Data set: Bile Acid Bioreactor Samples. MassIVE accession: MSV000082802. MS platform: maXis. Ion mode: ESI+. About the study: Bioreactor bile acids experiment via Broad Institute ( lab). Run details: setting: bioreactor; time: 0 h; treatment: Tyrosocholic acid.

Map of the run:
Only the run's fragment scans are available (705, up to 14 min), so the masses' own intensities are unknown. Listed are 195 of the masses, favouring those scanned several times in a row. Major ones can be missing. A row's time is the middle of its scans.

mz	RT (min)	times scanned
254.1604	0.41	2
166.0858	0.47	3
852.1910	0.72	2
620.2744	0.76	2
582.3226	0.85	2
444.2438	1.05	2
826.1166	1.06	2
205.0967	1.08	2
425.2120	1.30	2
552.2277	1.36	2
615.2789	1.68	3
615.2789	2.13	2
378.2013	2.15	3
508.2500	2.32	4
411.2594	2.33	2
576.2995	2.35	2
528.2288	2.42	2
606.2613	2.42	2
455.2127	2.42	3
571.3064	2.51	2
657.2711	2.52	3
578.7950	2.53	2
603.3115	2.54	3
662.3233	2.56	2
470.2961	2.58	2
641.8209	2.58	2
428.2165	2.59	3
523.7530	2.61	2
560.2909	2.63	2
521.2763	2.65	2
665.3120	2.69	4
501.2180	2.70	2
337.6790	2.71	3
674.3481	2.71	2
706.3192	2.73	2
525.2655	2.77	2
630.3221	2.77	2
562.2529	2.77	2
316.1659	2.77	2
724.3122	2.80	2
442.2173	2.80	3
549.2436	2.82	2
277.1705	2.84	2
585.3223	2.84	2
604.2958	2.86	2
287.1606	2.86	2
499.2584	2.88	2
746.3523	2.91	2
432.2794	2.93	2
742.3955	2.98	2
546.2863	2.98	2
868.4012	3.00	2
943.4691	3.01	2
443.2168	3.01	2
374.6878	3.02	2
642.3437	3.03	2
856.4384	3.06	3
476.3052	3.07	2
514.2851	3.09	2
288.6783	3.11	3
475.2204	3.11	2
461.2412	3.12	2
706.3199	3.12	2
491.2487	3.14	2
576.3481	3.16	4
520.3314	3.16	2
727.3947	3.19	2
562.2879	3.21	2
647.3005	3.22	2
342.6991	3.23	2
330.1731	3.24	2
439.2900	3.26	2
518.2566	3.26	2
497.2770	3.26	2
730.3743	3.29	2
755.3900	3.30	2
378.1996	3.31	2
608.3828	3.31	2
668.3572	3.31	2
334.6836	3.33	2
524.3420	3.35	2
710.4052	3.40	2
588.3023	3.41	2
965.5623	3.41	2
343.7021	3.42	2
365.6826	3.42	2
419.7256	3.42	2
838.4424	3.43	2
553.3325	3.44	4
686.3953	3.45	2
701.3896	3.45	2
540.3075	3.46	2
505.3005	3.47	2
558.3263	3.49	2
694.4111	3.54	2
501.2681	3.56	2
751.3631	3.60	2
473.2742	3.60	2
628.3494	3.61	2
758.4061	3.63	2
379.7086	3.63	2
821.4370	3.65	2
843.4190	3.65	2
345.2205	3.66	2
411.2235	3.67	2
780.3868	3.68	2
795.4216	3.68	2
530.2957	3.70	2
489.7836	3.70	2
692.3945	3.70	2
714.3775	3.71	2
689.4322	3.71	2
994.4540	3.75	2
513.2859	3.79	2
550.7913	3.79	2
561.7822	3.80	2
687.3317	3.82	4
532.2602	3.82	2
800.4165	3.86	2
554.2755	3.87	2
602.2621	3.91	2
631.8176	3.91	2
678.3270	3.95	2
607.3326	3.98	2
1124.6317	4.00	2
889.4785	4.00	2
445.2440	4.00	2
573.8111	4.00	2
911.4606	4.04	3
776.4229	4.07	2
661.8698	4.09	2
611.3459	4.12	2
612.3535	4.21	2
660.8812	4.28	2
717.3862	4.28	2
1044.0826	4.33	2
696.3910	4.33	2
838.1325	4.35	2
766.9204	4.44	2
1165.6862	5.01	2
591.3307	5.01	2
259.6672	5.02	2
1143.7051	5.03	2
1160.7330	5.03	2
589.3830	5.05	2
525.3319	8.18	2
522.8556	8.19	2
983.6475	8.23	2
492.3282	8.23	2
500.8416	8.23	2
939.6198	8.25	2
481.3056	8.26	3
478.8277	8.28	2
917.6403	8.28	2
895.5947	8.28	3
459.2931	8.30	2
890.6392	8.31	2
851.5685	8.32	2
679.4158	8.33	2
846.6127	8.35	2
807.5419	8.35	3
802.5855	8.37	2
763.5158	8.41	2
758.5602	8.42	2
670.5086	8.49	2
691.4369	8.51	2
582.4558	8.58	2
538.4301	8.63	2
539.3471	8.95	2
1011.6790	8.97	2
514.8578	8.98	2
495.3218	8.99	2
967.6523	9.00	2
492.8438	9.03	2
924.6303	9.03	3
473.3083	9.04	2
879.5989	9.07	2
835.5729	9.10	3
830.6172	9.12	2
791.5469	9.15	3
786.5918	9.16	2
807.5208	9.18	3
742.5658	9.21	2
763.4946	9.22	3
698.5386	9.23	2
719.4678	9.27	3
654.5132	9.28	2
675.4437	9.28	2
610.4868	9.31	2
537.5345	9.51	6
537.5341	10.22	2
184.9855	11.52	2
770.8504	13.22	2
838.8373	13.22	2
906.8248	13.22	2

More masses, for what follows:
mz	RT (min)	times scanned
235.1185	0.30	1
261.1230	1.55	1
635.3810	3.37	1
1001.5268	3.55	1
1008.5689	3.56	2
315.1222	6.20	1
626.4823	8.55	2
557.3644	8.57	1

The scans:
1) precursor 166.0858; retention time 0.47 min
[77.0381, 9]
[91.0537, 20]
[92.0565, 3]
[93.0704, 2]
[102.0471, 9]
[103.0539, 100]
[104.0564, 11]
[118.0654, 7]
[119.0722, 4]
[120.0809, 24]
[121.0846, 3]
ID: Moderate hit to Phenylalanine, NC(Cc1ccccc1)C(=O)O; C9H11NO2 as [M+H]+. The formula is firmer than the structure. Compound class: Carboxylic acids and derivatives.
Peaks: 77.0381 = C6H5+ loss of C3H7NO2; 91.0537 = C7H7+ loss of C2H5NO2; 93.0704 = C7H9+ loss of C2H3NO2; 103.0539 = C8H7+ loss of CH5NO2; 118.0654 = C8H8N+ loss of CH4O2; 120.0809 = C8H10N+ loss of CH2O2

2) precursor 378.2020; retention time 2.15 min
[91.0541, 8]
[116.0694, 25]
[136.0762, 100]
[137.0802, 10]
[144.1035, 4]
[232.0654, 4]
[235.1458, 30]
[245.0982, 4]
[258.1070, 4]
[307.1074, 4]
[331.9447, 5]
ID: [M+H]+ of C19H27N3O5; probably Tyr-Val-Pro, CC(C)C(NC(=O)C(N)Cc1ccc(O)cc1)C(=O)N1CCCC1C(=O)O or a near isomer. Estimated probability 0.78. Likely class: Carboxylic acids and derivatives.
Peaks: 91.0541 = C7H7+; 116.0694 = C5H10NO2+; 136.0762 = C8H10NO+; 258.1070 = C10H16N3O5+ loss of C9H12

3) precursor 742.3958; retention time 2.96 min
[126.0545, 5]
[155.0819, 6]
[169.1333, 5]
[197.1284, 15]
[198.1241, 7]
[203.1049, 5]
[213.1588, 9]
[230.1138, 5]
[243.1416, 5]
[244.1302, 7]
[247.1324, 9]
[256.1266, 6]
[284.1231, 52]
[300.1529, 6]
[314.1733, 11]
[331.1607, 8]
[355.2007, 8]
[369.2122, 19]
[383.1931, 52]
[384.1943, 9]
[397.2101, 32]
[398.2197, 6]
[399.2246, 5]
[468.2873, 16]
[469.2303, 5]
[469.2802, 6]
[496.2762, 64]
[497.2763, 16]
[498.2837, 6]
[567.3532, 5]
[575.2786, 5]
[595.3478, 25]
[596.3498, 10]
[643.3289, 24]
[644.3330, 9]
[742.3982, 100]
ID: Tentatively CCC(C)C(NC(=O)C(CCC(=O)O)NC(=O)CNC(=O)C1CCCN1C(=O)C(N)C(C)C)C(=O)NC(C(=O)NC(CCC(=O)O)C(=O)O)C(C)C or a related isomer (C33H55N7O12, [M+H]+). Estimated probability 0.61.
Peaks: 126.0545 = C6H8NO2+; 155.0819 = C7H11N2O2+; 169.1333 = C9H17N2O+; 197.1284 = C10H17N2O2+; 198.1241 = C9H16N3O2+; 213.1588 = C11H21N2O2+; 643.3289 = C28H47N6O11+ loss of C5H9NO; 742.3982 = C33H56N7O12+ (precursor)

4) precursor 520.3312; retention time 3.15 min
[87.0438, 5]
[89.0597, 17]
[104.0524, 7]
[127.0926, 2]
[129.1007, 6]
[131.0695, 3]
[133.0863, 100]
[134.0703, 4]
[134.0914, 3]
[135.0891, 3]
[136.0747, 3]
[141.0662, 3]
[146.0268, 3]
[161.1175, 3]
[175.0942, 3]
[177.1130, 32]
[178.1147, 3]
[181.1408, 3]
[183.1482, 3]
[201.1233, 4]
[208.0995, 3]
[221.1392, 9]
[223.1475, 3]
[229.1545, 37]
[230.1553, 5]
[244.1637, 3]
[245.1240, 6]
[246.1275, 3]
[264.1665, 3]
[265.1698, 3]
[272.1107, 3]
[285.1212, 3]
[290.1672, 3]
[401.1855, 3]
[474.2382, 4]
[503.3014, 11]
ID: [M+NH4]+ of C22H46O12, probably undecaethylene glycol, OCCOCCOCCOCCOCCOCCOCCOCCOCCOCCOCCO. Estimated probability 0.83. Likely class: Organooxygen compounds.
Peaks: 87.0438 = C4H7O2+; 89.0597 = C4H9O2+ from *CCOCCO; 133.0863 = C6H13O3+ from *CCOCCOCCO; 177.1130 = C8H17O4+ from *CCOCCOCCOCCO; 221.1392 = C10H21O5+ from *CCOCCOCCOCCOCCO; 503.3014 = C22H47O12+ loss of NH3
Candidates for C22H46O12 [M+NH4]+, with the chance of each: undecaethylene glycol, OCCOCCOCCOCCOCCOCCOCCOCCOCCOCCOCCO: 0.83; CCOC(O)COCCOCCOCCOCCOCCOCCOCCOCCOCCO: 0.04; something else: 0.13

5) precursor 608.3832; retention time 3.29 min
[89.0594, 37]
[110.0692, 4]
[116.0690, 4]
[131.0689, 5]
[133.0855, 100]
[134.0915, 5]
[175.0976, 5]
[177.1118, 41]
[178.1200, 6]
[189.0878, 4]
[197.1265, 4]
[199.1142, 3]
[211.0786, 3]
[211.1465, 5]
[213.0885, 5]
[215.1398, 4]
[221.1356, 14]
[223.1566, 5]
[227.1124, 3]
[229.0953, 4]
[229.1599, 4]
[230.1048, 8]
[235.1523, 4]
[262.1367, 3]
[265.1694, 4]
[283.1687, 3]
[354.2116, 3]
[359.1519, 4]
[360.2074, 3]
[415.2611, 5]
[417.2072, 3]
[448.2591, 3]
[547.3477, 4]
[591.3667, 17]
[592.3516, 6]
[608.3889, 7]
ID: Best structure, with high confidence: HO-PEG13-OH, OCCOCCOCCOCCOCCOCCOCCOCCOCCOCCOCCOCCOCCO (C26H54O14, [M+NH4]+). Estimated probability 0.91. Likely class: Organooxygen compounds.
Peaks: 89.0594 = C4H9O2+ from *CCOCCO; 131.0689 = C6H11O3+; 133.0855 = C6H13O3+ from *CCOCCOCCO; 175.0976 = C8H15O4+; 177.1118 = C8H17O4+ from *CCOCCOCCOCCO; 211.1465 = C16H19+; 213.0885 = C14H13O2+; 221.1356 = C10H21O5+ from *CCOCCOCCOCCOCCO; 229.1599 = C16H21O+; 230.1048 = C10H16NO5+; 235.1523 = C11H23O5+; 592.3516 = C25H54NO14+ loss of CH4; 608.3889 = C26H58NO14+ (precursor)
Candidates for C26H54O14 [M+NH4]+, with the chance of each: HO-PEG13-OH, OCCOCCOCCOCCOCCOCCOCCOCCOCCOCCOCCOCCOCCO: 0.91; something else: 0.09

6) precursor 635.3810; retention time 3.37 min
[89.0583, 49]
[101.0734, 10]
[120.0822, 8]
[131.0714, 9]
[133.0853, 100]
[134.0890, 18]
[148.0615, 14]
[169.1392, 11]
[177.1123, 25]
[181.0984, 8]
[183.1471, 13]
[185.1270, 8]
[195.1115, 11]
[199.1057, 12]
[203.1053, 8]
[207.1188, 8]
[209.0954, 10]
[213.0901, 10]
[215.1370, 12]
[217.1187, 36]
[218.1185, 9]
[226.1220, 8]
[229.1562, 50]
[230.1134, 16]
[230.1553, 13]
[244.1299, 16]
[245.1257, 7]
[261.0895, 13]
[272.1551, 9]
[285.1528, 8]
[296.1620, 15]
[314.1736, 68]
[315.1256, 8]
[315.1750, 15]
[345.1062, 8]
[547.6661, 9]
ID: [M+H]+ of C28H58O15, probably HO-PEG14-OH, OCCOCCOCCOCCOCCOCCOCCOCCOCCOCCOCCOCCOCCOCCO. Estimated probability 0.83.
Peaks: 89.0583 = C4H9O2+ from *CCOCCO; 131.0714 = C6H11O3+; 133.0853 = C6H13O3+ from *CCOCCOCCO; 177.1123 = C8H17O4+ from *CCOCCOCCOCCO; 203.1053 = C13H15O2+; 207.1188 = C16H15+; 209.0954 = C15H13O+; 213.0901 = C14H13O2+; 229.1562 = C16H21O+; 261.0895 = C18H13O2+; 285.1528 = C11H25O8+; 345.1062 = C11H21O12+
Candidates for C28H58O15 [M+H]+, with the chance of each: HO-PEG14-OH, OCCOCCOCCOCCOCCOCCOCCOCCOCCOCCOCCOCCOCCOCCO: 0.83; something else: 0.17

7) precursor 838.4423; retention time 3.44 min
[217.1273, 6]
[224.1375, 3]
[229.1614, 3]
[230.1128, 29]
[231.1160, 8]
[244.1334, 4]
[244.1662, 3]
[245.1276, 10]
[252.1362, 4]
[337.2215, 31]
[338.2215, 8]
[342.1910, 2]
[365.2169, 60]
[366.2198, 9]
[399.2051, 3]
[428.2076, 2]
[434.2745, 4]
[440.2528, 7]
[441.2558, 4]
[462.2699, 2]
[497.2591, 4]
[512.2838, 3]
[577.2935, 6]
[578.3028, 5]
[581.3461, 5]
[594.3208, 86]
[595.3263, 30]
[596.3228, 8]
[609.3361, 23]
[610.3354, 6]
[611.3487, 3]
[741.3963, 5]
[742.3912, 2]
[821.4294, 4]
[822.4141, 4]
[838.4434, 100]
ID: Tentatively CCC(C)C(NC(=O)C1CCCN1C(=O)CNC(=O)C1CCCN1C(=O)C(Cc1ccccc1)NC(=O)C1CCCN1)C(=O)N1CCCC1C(=O)NC(CC(N)=O)C(=O)O or a related isomer (C41H59N9O10, [M+H]+). Estimated probability 0.51. Likely class: Peptidomimetics.
Peaks: 741.3963 = C36H53N8O9+ loss of C5H7NO; 822.4141 = C40H56N9O10+ loss of CH4; 838.4434 = C41H60N9O10+ (precursor)

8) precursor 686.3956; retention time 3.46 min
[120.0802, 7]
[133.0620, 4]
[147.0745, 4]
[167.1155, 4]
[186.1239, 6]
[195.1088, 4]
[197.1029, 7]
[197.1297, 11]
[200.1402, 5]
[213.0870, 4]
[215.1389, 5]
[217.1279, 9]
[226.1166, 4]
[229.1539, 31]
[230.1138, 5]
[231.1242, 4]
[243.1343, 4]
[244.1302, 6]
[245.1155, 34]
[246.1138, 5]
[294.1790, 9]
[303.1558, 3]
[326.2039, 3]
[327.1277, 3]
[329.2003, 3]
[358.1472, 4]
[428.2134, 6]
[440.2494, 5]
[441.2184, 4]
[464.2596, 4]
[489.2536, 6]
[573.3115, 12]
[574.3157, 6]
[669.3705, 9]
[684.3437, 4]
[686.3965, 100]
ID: Tentatively CCC(C)C(NC(=O)C1CCCN1C(=O)C(Cc1ccccc1)NC(=O)C1CCCN1C(=O)CNC(=O)C(N)CCCNC(=N)N)C(=O)O or a related isomer (C33H51N9O7, [M+H]+). Estimated probability 0.63. Likely class: Polypeptides. This scan alone may not settle the call.
Peaks: 120.0802 = C8H10N+; 133.0620 = C4H9N2O3+; 167.1155 = C4H15N4O3+; 186.1239 = C8H16N3O2+; 197.1297 = C10H17N2O2+; 200.1402 = C9H18N3O2+; 215.1389 = C10H19N2O3+; 441.2184 = C17H29N8O6+; 669.3705 = C33H49N8O7+ loss of NH3; 686.3965 = C33H52N9O7+ (precursor)

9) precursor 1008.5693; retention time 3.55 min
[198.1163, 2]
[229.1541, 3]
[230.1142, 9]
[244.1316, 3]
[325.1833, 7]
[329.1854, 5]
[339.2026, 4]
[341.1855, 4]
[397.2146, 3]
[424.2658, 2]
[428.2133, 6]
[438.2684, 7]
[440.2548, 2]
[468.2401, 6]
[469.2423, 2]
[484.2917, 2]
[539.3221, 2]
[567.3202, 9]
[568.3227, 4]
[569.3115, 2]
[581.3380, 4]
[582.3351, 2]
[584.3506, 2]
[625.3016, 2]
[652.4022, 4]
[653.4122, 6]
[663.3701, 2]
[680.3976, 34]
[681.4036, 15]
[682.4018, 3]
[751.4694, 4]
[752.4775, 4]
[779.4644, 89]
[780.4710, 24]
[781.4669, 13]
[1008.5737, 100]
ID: Tentatively CCC(C)C(NC(=O)C(CCC(=O)O)NC(=O)C(CC(C)C)NC(=O)C(CCC(N)=O)NC(=O)C1CCCN1C(=O)C(N)C(C)C)C(=O)NC(C(=O)N1CCCC1C(=O)NC(CC(N)=O)C(=O)O)C(C)C or a related isomer (C46H77N11O14, [M+H]+). Estimated probability 0.61.

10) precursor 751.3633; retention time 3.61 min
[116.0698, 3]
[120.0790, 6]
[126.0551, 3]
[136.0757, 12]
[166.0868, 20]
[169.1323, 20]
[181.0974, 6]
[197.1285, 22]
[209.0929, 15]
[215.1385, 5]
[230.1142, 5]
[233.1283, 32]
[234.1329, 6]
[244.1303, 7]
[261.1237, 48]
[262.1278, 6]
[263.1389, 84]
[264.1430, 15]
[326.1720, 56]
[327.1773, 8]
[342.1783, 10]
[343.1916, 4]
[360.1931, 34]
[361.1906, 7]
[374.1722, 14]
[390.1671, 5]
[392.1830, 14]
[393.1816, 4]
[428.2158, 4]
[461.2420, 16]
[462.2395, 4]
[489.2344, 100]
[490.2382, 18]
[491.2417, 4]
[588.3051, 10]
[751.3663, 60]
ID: [M+H]+ of C38H50N6O10; probably CC(C)C(NC(=O)C1CCCN1C(=O)C(N)Cc1ccc(O)cc1)C(=O)NC(CCC(=O)O)C(=O)N1CCCC1C(=O)NC(Cc1ccccc1)C(=O)O or a near isomer. Estimated probability 0.77. Likely class: Carboxylic acids and derivatives.
Peaks: 120.0790 = C8H10N+; 136.0757 = C8H10NO+; 166.0868 = C9H12NO2+; 169.1323 = C9H17N2O+; 181.0974 = C9H13N2O2+; 197.1285 = C10H17N2O2+; 209.0929 = C10H13N2O3+; 215.1385 = C10H19N2O3+; 230.1142 = C9H16N3O4+; 233.1283 = C13H17N2O2+; 261.1237 = C14H17N2O3+; 263.1389 = C14H19N2O3+; 751.3663 = C38H51N6O10+ (precursor)

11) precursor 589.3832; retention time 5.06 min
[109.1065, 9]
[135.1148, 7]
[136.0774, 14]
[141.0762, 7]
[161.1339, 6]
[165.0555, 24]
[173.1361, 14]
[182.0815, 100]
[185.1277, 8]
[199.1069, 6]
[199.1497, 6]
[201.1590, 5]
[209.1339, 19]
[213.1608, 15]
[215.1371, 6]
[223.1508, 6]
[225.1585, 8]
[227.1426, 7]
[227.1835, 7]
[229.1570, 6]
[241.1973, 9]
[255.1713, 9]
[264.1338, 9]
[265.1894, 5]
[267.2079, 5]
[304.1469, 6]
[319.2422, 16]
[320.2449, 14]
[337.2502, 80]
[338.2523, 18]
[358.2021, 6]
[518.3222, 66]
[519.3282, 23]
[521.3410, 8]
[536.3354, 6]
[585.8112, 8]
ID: [M+NH4]+ of C33H49NO7; probably Tyr-CA, CC(CCC(=O)NC(Cc1ccc(O)cc1)C(=O)O)C1CCC2C3C(O)CC4CC(O)CCC4(C)C3CC(O)C12C or a near isomer. Estimated probability 0.89. Likely class: Steroids and steroid derivatives.
Peaks: 136.0774 = C8H10NO+; 161.1339 = C12H17+; 165.0555 = C9H9O3+; 182.0815 = C9H12NO3+; 185.1277 = C9H17N2O2+; 199.1069 = C9H15N2O3+; 199.1497 = C15H19+; 201.1590 = C10H21N2O2+; 209.1339 = C16H17+; 213.1608 = C11H21N2O2+; 215.1371 = C10H19N2O3+; 225.1585 = C12H21N2O2+; 227.1426 = C16H19O+; 241.1973 = C18H25+; 265.1894 = C15H25N2O2+; 319.2422 = C24H31+; 320.2449 = C16H34NO5+; 358.2021 = C21H28NO4+; 518.3222 = C33H44NO4+; 536.3354 = C33H46NO5+ loss of 2 H2O + NH3
Candidates for C33H49NO7 [M+NH4]+, with the chance of each: Tyr-CA, CC(CCC(=O)NC(Cc1ccc(O)cc1)C(=O)O)C1CCC2C3C(O)CC4CC(O)CCC4(C)C3CC(O)C12C: 0.23; something else: 0.77

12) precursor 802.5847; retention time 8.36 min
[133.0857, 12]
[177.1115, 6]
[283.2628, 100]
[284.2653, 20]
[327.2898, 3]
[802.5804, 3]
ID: [M+NH4]+ of C40H80O14; probably CCCCCCCCCCCCCCCC(=O)OCCOCCOCCOCCOCCOCCOCCOCCOCCOCCOCCOCCO or a near isomer. Estimated probability 0.72. Likely class: Fatty Acyls.
Peaks: 133.0857 = C6H13O3+; 177.1115 = C8H17O4+; 283.2628 = C18H35O2+; 802.5804 = C40H84NO14+ (precursor)

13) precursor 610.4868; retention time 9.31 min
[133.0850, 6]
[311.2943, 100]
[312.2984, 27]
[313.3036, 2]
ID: Tentatively CCCCCCCCCCCCCCCCCC(=O)OCCOCCOCCOCCOCCOCCOCCO or a related isomer (C32H64O9, [M+NH4]+). Estimated probability 0.58. Likely class: Fatty Acyls.
Peaks: 311.2943 = C20H39O2+

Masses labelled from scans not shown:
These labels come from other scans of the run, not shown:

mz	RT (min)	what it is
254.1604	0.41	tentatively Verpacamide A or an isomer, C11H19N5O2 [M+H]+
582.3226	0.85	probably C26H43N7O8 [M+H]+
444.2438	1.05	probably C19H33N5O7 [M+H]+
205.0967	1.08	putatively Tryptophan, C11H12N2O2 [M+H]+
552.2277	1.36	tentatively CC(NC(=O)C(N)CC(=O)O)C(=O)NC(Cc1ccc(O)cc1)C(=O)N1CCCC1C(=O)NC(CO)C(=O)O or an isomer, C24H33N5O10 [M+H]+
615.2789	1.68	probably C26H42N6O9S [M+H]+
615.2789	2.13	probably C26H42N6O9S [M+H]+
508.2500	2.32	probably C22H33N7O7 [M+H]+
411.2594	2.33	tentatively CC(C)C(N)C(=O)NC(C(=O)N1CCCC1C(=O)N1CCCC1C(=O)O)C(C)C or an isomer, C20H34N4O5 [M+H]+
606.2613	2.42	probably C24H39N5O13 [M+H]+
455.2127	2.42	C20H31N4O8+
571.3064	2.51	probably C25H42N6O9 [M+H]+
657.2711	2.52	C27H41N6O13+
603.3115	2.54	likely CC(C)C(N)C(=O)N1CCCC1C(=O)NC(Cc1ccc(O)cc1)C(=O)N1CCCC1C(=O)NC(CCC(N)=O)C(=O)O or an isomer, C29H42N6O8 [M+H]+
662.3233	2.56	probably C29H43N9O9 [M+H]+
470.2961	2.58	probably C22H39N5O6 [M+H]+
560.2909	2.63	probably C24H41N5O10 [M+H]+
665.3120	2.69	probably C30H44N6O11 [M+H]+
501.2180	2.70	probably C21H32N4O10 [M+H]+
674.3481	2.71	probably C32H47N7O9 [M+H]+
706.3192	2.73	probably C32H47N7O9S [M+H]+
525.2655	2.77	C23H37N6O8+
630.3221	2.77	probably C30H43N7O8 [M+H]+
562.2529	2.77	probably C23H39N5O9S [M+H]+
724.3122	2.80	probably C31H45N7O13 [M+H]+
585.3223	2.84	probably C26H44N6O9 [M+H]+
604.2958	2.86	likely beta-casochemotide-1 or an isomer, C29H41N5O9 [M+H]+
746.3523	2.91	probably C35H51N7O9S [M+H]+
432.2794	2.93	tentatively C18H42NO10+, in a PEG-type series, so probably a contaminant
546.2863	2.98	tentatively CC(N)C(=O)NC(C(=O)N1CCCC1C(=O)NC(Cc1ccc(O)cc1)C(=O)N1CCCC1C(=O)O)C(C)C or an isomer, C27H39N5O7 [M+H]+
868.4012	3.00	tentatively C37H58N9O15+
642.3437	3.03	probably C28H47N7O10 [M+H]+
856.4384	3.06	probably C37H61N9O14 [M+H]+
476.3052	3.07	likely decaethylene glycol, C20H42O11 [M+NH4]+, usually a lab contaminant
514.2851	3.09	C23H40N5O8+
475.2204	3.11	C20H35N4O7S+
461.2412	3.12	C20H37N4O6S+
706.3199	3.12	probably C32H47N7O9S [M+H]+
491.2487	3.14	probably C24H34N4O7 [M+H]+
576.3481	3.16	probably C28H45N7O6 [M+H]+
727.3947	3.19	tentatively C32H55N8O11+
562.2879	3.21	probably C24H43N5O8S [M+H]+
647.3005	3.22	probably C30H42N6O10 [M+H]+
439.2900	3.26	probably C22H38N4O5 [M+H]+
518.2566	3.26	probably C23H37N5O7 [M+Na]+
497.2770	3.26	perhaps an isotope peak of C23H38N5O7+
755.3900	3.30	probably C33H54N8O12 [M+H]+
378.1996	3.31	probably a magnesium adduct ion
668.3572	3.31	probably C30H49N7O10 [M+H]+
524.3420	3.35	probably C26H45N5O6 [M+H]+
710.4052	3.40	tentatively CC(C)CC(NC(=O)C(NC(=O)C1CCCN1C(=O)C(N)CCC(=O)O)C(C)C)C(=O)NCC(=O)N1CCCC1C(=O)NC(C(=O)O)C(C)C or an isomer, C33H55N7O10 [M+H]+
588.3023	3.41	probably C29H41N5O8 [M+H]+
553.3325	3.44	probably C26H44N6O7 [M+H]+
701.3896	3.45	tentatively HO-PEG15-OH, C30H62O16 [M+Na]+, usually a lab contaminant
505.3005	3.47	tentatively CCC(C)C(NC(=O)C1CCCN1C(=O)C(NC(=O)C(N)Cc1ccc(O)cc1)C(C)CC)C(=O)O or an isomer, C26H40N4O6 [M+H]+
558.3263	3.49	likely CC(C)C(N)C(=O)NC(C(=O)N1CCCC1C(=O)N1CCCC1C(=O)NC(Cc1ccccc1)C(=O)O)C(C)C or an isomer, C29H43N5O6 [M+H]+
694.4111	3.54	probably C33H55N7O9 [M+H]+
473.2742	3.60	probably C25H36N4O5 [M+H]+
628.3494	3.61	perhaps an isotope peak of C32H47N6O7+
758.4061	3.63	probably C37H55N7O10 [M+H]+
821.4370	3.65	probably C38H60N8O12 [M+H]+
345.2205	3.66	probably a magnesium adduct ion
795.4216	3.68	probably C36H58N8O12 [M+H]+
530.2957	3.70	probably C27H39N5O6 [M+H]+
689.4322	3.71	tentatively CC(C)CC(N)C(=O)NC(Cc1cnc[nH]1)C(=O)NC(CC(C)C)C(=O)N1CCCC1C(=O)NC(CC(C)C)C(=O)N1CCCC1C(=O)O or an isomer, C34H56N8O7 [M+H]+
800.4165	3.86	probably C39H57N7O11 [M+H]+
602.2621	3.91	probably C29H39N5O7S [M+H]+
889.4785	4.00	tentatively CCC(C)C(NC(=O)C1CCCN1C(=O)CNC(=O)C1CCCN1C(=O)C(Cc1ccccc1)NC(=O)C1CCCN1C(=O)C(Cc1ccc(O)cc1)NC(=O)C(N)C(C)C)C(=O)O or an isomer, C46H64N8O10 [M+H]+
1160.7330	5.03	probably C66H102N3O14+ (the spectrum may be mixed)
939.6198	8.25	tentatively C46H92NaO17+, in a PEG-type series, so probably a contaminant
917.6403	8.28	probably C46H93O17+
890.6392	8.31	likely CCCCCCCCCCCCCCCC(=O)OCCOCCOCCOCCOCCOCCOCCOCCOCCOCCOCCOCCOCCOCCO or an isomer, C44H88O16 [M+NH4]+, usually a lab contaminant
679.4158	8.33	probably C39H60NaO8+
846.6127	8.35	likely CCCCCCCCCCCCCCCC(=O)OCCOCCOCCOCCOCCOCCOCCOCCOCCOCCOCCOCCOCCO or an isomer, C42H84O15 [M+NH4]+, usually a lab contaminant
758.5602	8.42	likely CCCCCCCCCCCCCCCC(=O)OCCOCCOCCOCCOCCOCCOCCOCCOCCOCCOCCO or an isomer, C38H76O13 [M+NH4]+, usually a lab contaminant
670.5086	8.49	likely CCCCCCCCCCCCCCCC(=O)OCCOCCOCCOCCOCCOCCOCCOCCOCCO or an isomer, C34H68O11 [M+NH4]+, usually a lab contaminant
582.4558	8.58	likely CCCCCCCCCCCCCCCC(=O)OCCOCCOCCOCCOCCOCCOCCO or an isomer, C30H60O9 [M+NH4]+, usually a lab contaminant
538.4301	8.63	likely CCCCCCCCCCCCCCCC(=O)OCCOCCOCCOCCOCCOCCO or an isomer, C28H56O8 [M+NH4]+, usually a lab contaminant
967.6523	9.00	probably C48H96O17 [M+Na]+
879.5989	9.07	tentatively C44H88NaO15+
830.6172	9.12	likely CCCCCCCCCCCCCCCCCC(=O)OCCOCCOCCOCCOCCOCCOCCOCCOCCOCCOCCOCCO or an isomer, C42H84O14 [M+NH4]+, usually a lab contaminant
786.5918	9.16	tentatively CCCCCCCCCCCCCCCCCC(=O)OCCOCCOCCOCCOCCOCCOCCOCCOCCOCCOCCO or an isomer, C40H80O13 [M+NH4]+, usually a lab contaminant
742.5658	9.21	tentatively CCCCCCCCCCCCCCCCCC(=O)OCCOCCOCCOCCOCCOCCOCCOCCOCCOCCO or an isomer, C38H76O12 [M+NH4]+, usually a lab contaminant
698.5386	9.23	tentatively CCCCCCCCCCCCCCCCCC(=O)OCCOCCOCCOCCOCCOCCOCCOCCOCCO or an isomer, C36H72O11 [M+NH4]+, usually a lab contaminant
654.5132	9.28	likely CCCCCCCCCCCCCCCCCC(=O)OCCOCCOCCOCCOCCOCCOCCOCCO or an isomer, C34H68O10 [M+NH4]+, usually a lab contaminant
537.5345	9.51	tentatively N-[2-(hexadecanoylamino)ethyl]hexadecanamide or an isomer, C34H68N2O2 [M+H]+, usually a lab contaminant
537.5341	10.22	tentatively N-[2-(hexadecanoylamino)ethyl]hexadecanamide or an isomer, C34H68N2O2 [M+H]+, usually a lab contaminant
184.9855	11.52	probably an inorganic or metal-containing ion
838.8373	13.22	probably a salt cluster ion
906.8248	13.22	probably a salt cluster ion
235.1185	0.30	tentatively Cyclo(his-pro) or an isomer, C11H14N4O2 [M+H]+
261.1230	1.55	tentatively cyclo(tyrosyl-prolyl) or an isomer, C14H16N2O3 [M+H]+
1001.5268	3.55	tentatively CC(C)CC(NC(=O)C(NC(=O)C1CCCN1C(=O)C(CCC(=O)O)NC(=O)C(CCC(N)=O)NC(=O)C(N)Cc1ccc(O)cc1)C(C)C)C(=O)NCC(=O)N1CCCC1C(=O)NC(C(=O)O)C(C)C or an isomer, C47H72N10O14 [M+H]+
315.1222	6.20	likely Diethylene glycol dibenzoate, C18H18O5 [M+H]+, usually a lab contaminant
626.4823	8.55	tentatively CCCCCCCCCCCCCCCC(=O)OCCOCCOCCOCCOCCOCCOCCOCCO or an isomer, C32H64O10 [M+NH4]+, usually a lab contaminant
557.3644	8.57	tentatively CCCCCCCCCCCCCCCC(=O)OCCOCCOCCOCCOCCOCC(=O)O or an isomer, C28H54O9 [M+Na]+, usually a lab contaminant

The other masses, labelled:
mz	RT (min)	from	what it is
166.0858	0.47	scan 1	tentatively Phenylalanine or an isomer, C9H11NO2 [M+H]+
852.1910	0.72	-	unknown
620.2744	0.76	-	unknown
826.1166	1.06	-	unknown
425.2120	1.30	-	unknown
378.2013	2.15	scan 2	likely Tyr-Val-Pro or an isomer, C19H27N3O5 [M+H]+
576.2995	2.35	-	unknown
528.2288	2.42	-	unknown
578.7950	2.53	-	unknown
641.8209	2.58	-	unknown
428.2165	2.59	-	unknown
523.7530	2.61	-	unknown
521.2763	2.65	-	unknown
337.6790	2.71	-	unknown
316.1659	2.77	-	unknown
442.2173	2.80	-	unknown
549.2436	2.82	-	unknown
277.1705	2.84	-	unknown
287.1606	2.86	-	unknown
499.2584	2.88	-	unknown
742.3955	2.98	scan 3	tentatively CCC(C)C(NC(=O)C(CCC(=O)O)NC(=O)CNC(=O)C1CCCN1C(=O)C(N)C(C)C)C(=O)NC(C(=O)NC(CCC(=O)O)C(=O)O)C(C)C or an isomer, C33H55N7O12 [M+H]+
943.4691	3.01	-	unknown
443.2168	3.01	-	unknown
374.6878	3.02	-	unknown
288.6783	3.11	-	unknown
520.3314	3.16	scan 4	likely undecaethylene glycol, C22H46O12 [M+NH4]+, usually a lab contaminant
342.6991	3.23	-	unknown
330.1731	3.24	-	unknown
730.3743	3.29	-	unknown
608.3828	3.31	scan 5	HO-PEG13-OH, C26H54O14 [M+NH4]+, usually a lab contaminant
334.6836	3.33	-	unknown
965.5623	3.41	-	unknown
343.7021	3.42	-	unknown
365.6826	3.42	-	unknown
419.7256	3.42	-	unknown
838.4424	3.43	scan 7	tentatively CCC(C)C(NC(=O)C1CCCN1C(=O)CNC(=O)C1CCCN1C(=O)C(Cc1ccccc1)NC(=O)C1CCCN1)C(=O)N1CCCC1C(=O)NC(CC(N)=O)C(=O)O or an isomer, C41H59N9O10 [M+H]+
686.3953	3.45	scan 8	tentatively CCC(C)C(NC(=O)C1CCCN1C(=O)C(Cc1ccccc1)NC(=O)C1CCCN1C(=O)CNC(=O)C(N)CCCNC(=N)N)C(=O)O or an isomer, C33H51N9O7 [M+H]+
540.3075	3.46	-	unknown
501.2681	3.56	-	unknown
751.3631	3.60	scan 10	likely CC(C)C(NC(=O)C1CCCN1C(=O)C(N)Cc1ccc(O)cc1)C(=O)NC(CCC(=O)O)C(=O)N1CCCC1C(=O)NC(Cc1ccccc1)C(=O)O or an isomer, C38H50N6O10 [M+H]+
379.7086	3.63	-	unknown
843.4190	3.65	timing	probably [M+Na]+ of the molecule that gives 821.4370 (C38H60N8O12)
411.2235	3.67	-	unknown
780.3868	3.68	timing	probably [M+Na]+ of the molecule that gives 758.4061 (C37H55N7O10)
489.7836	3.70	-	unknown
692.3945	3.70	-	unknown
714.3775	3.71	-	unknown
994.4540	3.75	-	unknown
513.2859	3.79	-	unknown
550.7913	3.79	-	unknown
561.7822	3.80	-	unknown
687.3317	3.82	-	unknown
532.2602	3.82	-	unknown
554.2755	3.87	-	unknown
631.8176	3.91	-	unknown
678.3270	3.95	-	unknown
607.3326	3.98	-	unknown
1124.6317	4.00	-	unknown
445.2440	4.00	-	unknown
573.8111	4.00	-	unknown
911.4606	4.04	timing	probably [M+Na]+ of the molecule that gives 889.4785 (C46H64N8O10)
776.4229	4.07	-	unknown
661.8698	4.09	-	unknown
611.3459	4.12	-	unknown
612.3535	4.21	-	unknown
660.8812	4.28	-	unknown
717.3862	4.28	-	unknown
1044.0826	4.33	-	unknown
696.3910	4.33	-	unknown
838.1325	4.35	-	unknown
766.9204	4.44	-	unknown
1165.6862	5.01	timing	probably [2M+Na]+ of the molecule that gives 589.3830 (likely Tyr-CA or an isomer)
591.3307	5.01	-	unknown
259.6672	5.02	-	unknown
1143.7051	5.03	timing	probably [2M+H]+ of the molecule that gives 589.3830 (likely Tyr-CA or an isomer)
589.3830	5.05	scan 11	likely Tyr-CA or an isomer, C33H49NO7 [M+NH4]+
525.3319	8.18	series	likely an ethoxylated polymer, one of a series 44.026 Da apart in neutral mass
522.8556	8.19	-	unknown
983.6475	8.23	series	likely an ethoxylated polymer, one of a series 44.026 Da apart in neutral mass
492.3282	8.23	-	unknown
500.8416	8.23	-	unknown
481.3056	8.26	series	likely an ethoxylated polymer, one of a series 44.026 Da apart in neutral mass
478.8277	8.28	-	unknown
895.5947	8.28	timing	probably [M+Na]+ of the molecule that gives 890.6392 (C44H88O16), usually a lab contaminant
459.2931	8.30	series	likely an ethoxylated polymer, one of a series 44.026 Da apart in neutral mass
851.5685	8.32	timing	probably [M+Na]+ of the molecule that gives 846.6127 (C42H84O15), usually a lab contaminant
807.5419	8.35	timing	probably [M+Na]+ of the molecule that gives 802.5855 (C40H80O14), usually a lab contaminant
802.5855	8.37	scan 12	likely CCCCCCCCCCCCCCCC(=O)OCCOCCOCCOCCOCCOCCOCCOCCOCCOCCOCCOCCO or an isomer, C40H80O14 [M+NH4]+, usually a lab contaminant
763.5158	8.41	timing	probably [M+Na]+ of the molecule that gives 758.5602 (C38H76O13), usually a lab contaminant
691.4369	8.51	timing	probably [M+K]+ of the molecule that gives 670.5086 (C34H68O11), usually a lab contaminant
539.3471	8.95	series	likely an ethoxylated polymer, one of a series 44.026 Da apart in neutral mass
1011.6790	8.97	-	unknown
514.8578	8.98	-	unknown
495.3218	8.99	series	likely an ethoxylated polymer, one of a series 44.026 Da apart in neutral mass
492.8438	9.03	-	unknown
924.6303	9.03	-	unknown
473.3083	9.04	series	likely an ethoxylated polymer, one of a series 44.026 Da apart in neutral mass
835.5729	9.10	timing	probably [M+Na]+ of the molecule that gives 830.6172 (C42H84O14), usually a lab contaminant
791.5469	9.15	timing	probably [M+Na]+ of the molecule that gives 786.5918 (C40H80O13), usually a lab contaminant
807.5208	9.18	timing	probably [M+K]+ of the molecule that gives 786.5918 (C40H80O13), usually a lab contaminant
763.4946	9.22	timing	probably [M+K]+ of the molecule that gives 742.5658 (C38H76O12), usually a lab contaminant
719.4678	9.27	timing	probably [M+K]+ of the molecule that gives 698.5386 (C36H72O11), usually a lab contaminant
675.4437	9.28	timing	probably [M+K]+ of the molecule that gives 654.5132 (C34H68O10), usually a lab contaminant
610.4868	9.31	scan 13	tentatively CCCCCCCCCCCCCCCCCC(=O)OCCOCCOCCOCCOCCOCCOCCO or an isomer, C32H64O9 [M+NH4]+, usually a lab contaminant
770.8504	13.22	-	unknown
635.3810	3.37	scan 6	likely HO-PEG14-OH, C28H58O15 [M+H]+, usually a lab contaminant
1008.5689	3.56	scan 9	tentatively CCC(C)C(NC(=O)C(CCC(=O)O)NC(=O)C(CC(C)C)NC(=O)C(CCC(N)=O)NC(=O)C1CCCN1C(=O)C(N)C(C)C)C(=O)NC(C(=O)N1CCCC1C(=O)NC(CC(N)=O)C(=O)O)C(C)C or an isomer, C46H77N11O14 [M+H]+

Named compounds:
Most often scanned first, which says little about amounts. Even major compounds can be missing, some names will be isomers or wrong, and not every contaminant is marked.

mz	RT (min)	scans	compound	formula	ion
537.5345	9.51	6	tentatively N-[2-(hexadecanoylamino)ethyl]hexadecanamide or an isomer, usually a lab contaminant	C34H68N2O2	[M+H]+
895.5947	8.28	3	likely CCCCCCCCCCCCCCCC(=O)OCCOCCOCCOCCOCCOCCOCCOCCOCCOCCOCCOCCOCCOCCO or an isomer, usually a lab contaminant	C44H88O16	probably [M+Na]+
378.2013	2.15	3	likely Tyr-Val-Pro or an isomer	C19H27N3O5	[M+H]+
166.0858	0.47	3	tentatively Phenylalanine or an isomer	C9H11NO2	[M+H]+
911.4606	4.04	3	tentatively CCC(C)C(NC(=O)C1CCCN1C(=O)CNC(=O)C1CCCN1C(=O)C(Cc1ccccc1)NC(=O)C1CCCN1C(=O)C(Cc1ccc(O)cc1)NC(=O)C(N)C(C)C)C(=O)O or an isomer	C46H64N8O10	probably [M+Na]+
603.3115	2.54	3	likely CC(C)C(N)C(=O)N1CCCC1C(=O)NC(Cc1ccc(O)cc1)C(=O)N1CCCC1C(=O)NC(CCC(N)=O)C(=O)O or an isomer	C29H42N6O8	[M+H]+
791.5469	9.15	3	tentatively CCCCCCCCCCCCCCCCCC(=O)OCCOCCOCCOCCOCCOCCOCCOCCOCCOCCOCCO or an isomer, usually a lab contaminant	C40H80O13	probably [M+Na]+
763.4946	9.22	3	tentatively CCCCCCCCCCCCCCCCCC(=O)OCCOCCOCCOCCOCCOCCOCCOCCOCCOCCO or an isomer, usually a lab contaminant	C38H76O12	probably [M+K]+
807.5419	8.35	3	likely CCCCCCCCCCCCCCCC(=O)OCCOCCOCCOCCOCCOCCOCCOCCOCCOCCOCCOCCO or an isomer, usually a lab contaminant	C40H80O14	probably [M+Na]+
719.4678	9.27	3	tentatively CCCCCCCCCCCCCCCCCC(=O)OCCOCCOCCOCCOCCOCCOCCOCCOCCO or an isomer, usually a lab contaminant	C36H72O11	probably [M+K]+
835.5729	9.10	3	likely CCCCCCCCCCCCCCCCCC(=O)OCCOCCOCCOCCOCCOCCOCCOCCOCCOCCOCCOCCO or an isomer, usually a lab contaminant	C42H84O14	probably [M+Na]+
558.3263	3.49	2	likely CC(C)C(N)C(=O)NC(C(=O)N1CCCC1C(=O)N1CCCC1C(=O)NC(Cc1ccccc1)C(=O)O)C(C)C or an isomer	C29H43N5O6	[M+H]+
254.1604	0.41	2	tentatively Verpacamide A or an isomer	C11H19N5O2	[M+H]+
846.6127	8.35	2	likely CCCCCCCCCCCCCCCC(=O)OCCOCCOCCOCCOCCOCCOCCOCCOCCOCCOCCOCCOCCO or an isomer, usually a lab contaminant	C42H84O15	[M+NH4]+
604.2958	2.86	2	likely beta-casochemotide-1 or an isomer	C29H41N5O9	[M+H]+
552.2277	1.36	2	tentatively CC(NC(=O)C(N)CC(=O)O)C(=O)NC(Cc1ccc(O)cc1)C(=O)N1CCCC1C(=O)NC(CO)C(=O)O or an isomer	C24H33N5O10	[M+H]+
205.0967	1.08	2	putatively Tryptophan	C11H12N2O2	[M+H]+
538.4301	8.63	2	likely CCCCCCCCCCCCCCCC(=O)OCCOCCOCCOCCOCCOCCO or an isomer, usually a lab contaminant	C28H56O8	[M+NH4]+
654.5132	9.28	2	likely CCCCCCCCCCCCCCCCCC(=O)OCCOCCOCCOCCOCCOCCOCCOCCO or an isomer, usually a lab contaminant	C34H68O10	[M+NH4]+
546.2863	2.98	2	tentatively CC(N)C(=O)NC(C(=O)N1CCCC1C(=O)NC(Cc1ccc(O)cc1)C(=O)N1CCCC1C(=O)O)C(C)C or an isomer	C27H39N5O7	[M+H]+
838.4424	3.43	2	tentatively CCC(C)C(NC(=O)C1CCCN1C(=O)CNC(=O)C1CCCN1C(=O)C(Cc1ccccc1)NC(=O)C1CCCN1)C(=O)N1CCCC1C(=O)NC(CC(N)=O)C(=O)O or an isomer	C41H59N9O10	[M+H]+
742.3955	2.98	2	tentatively CCC(C)C(NC(=O)C(CCC(=O)O)NC(=O)CNC(=O)C1CCCN1C(=O)C(N)C(C)C)C(=O)NC(C(=O)NC(CCC(=O)O)C(=O)O)C(C)C or an isomer	C33H55N7O12	[M+H]+
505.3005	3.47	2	tentatively CCC(C)C(NC(=O)C1CCCN1C(=O)C(NC(=O)C(N)Cc1ccc(O)cc1)C(C)CC)C(=O)O or an isomer	C26H40N4O6	[M+H]+
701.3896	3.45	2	tentatively HO-PEG15-OH, usually a lab contaminant	C30H62O16	[M+Na]+
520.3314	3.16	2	likely undecaethylene glycol, usually a lab contaminant	C22H46O12	[M+NH4]+
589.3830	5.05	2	likely Tyr-CA or an isomer	C33H49NO7	[M+NH4]+
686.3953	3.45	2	tentatively CCC(C)C(NC(=O)C1CCCN1C(=O)C(Cc1ccccc1)NC(=O)C1CCCN1C(=O)CNC(=O)C(N)CCCNC(=N)N)C(=O)O or an isomer	C33H51N9O7	[M+H]+
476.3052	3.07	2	likely decaethylene glycol, usually a lab contaminant	C20H42O11	[M+NH4]+
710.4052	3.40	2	tentatively CC(C)CC(NC(=O)C(NC(=O)C1CCCN1C(=O)C(N)CCC(=O)O)C(C)C)C(=O)NCC(=O)N1CCCC1C(=O)NC(C(=O)O)C(C)C or an isomer	C33H55N7O10	[M+H]+
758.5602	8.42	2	likely CCCCCCCCCCCCCCCC(=O)OCCOCCOCCOCCOCCOCCOCCOCCOCCOCCOCCO or an isomer, usually a lab contaminant	C38H76O13	[M+NH4]+
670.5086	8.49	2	likely CCCCCCCCCCCCCCCC(=O)OCCOCCOCCOCCOCCOCCOCCOCCOCCO or an isomer, usually a lab contaminant	C34H68O11	[M+NH4]+
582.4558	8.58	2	likely CCCCCCCCCCCCCCCC(=O)OCCOCCOCCOCCOCCOCCOCCO or an isomer, usually a lab contaminant	C30H60O9	[M+NH4]+
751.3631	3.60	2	likely CC(C)C(NC(=O)C1CCCN1C(=O)C(N)Cc1ccc(O)cc1)C(=O)NC(CCC(=O)O)C(=O)N1CCCC1C(=O)NC(Cc1ccccc1)C(=O)O or an isomer	C38H50N6O10	[M+H]+
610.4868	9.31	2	tentatively CCCCCCCCCCCCCCCCCC(=O)OCCOCCOCCOCCOCCOCCOCCO or an isomer, usually a lab contaminant	C32H64O9	[M+NH4]+
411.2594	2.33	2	tentatively CC(C)C(N)C(=O)NC(C(=O)N1CCCC1C(=O)N1CCCC1C(=O)O)C(C)C or an isomer	C20H34N4O5	[M+H]+
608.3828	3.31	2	HO-PEG13-OH, usually a lab contaminant	C26H54O14	[M+NH4]+
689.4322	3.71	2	tentatively CC(C)CC(N)C(=O)NC(Cc1cnc[nH]1)C(=O)NC(CC(C)C)C(=O)N1CCCC1C(=O)NC(CC(C)C)C(=O)N1CCCC1C(=O)O or an isomer	C34H56N8O7	[M+H]+
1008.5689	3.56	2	tentatively CCC(C)C(NC(=O)C(CCC(=O)O)NC(=O)C(CC(C)C)NC(=O)C(CCC(N)=O)NC(=O)C1CCCN1C(=O)C(N)C(C)C)C(=O)NC(C(=O)N1CCCC1C(=O)NC(CC(N)=O)C(=O)O)C(C)C or an isomer	C46H77N11O14	[M+H]+
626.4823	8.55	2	tentatively CCCCCCCCCCCCCCCC(=O)OCCOCCOCCOCCOCCOCCOCCOCCO or an isomer, usually a lab contaminant	C32H64O10	[M+NH4]+
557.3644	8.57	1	tentatively CCCCCCCCCCCCCCCC(=O)OCCOCCOCCOCCOCCOCC(=O)O or an isomer, usually a lab contaminant	C28H54O9	[M+Na]+
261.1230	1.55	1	tentatively cyclo(tyrosyl-prolyl) or an isomer	C14H16N2O3	[M+H]+
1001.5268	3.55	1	tentatively CC(C)CC(NC(=O)C(NC(=O)C1CCCN1C(=O)C(CCC(=O)O)NC(=O)C(CCC(N)=O)NC(=O)C(N)Cc1ccc(O)cc1)C(C)C)C(=O)NCC(=O)N1CCCC1C(=O)NC(C(=O)O)C(C)C or an isomer	C47H72N10O14	[M+H]+
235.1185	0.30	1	tentatively Cyclo(his-pro) or an isomer	C11H14N4O2	[M+H]+
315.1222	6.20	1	likely Diethylene glycol dibenzoate, usually a lab contaminant	C18H18O5	[M+H]+
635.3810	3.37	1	likely HO-PEG14-OH, usually a lab contaminant	C28H58O15	[M+H]+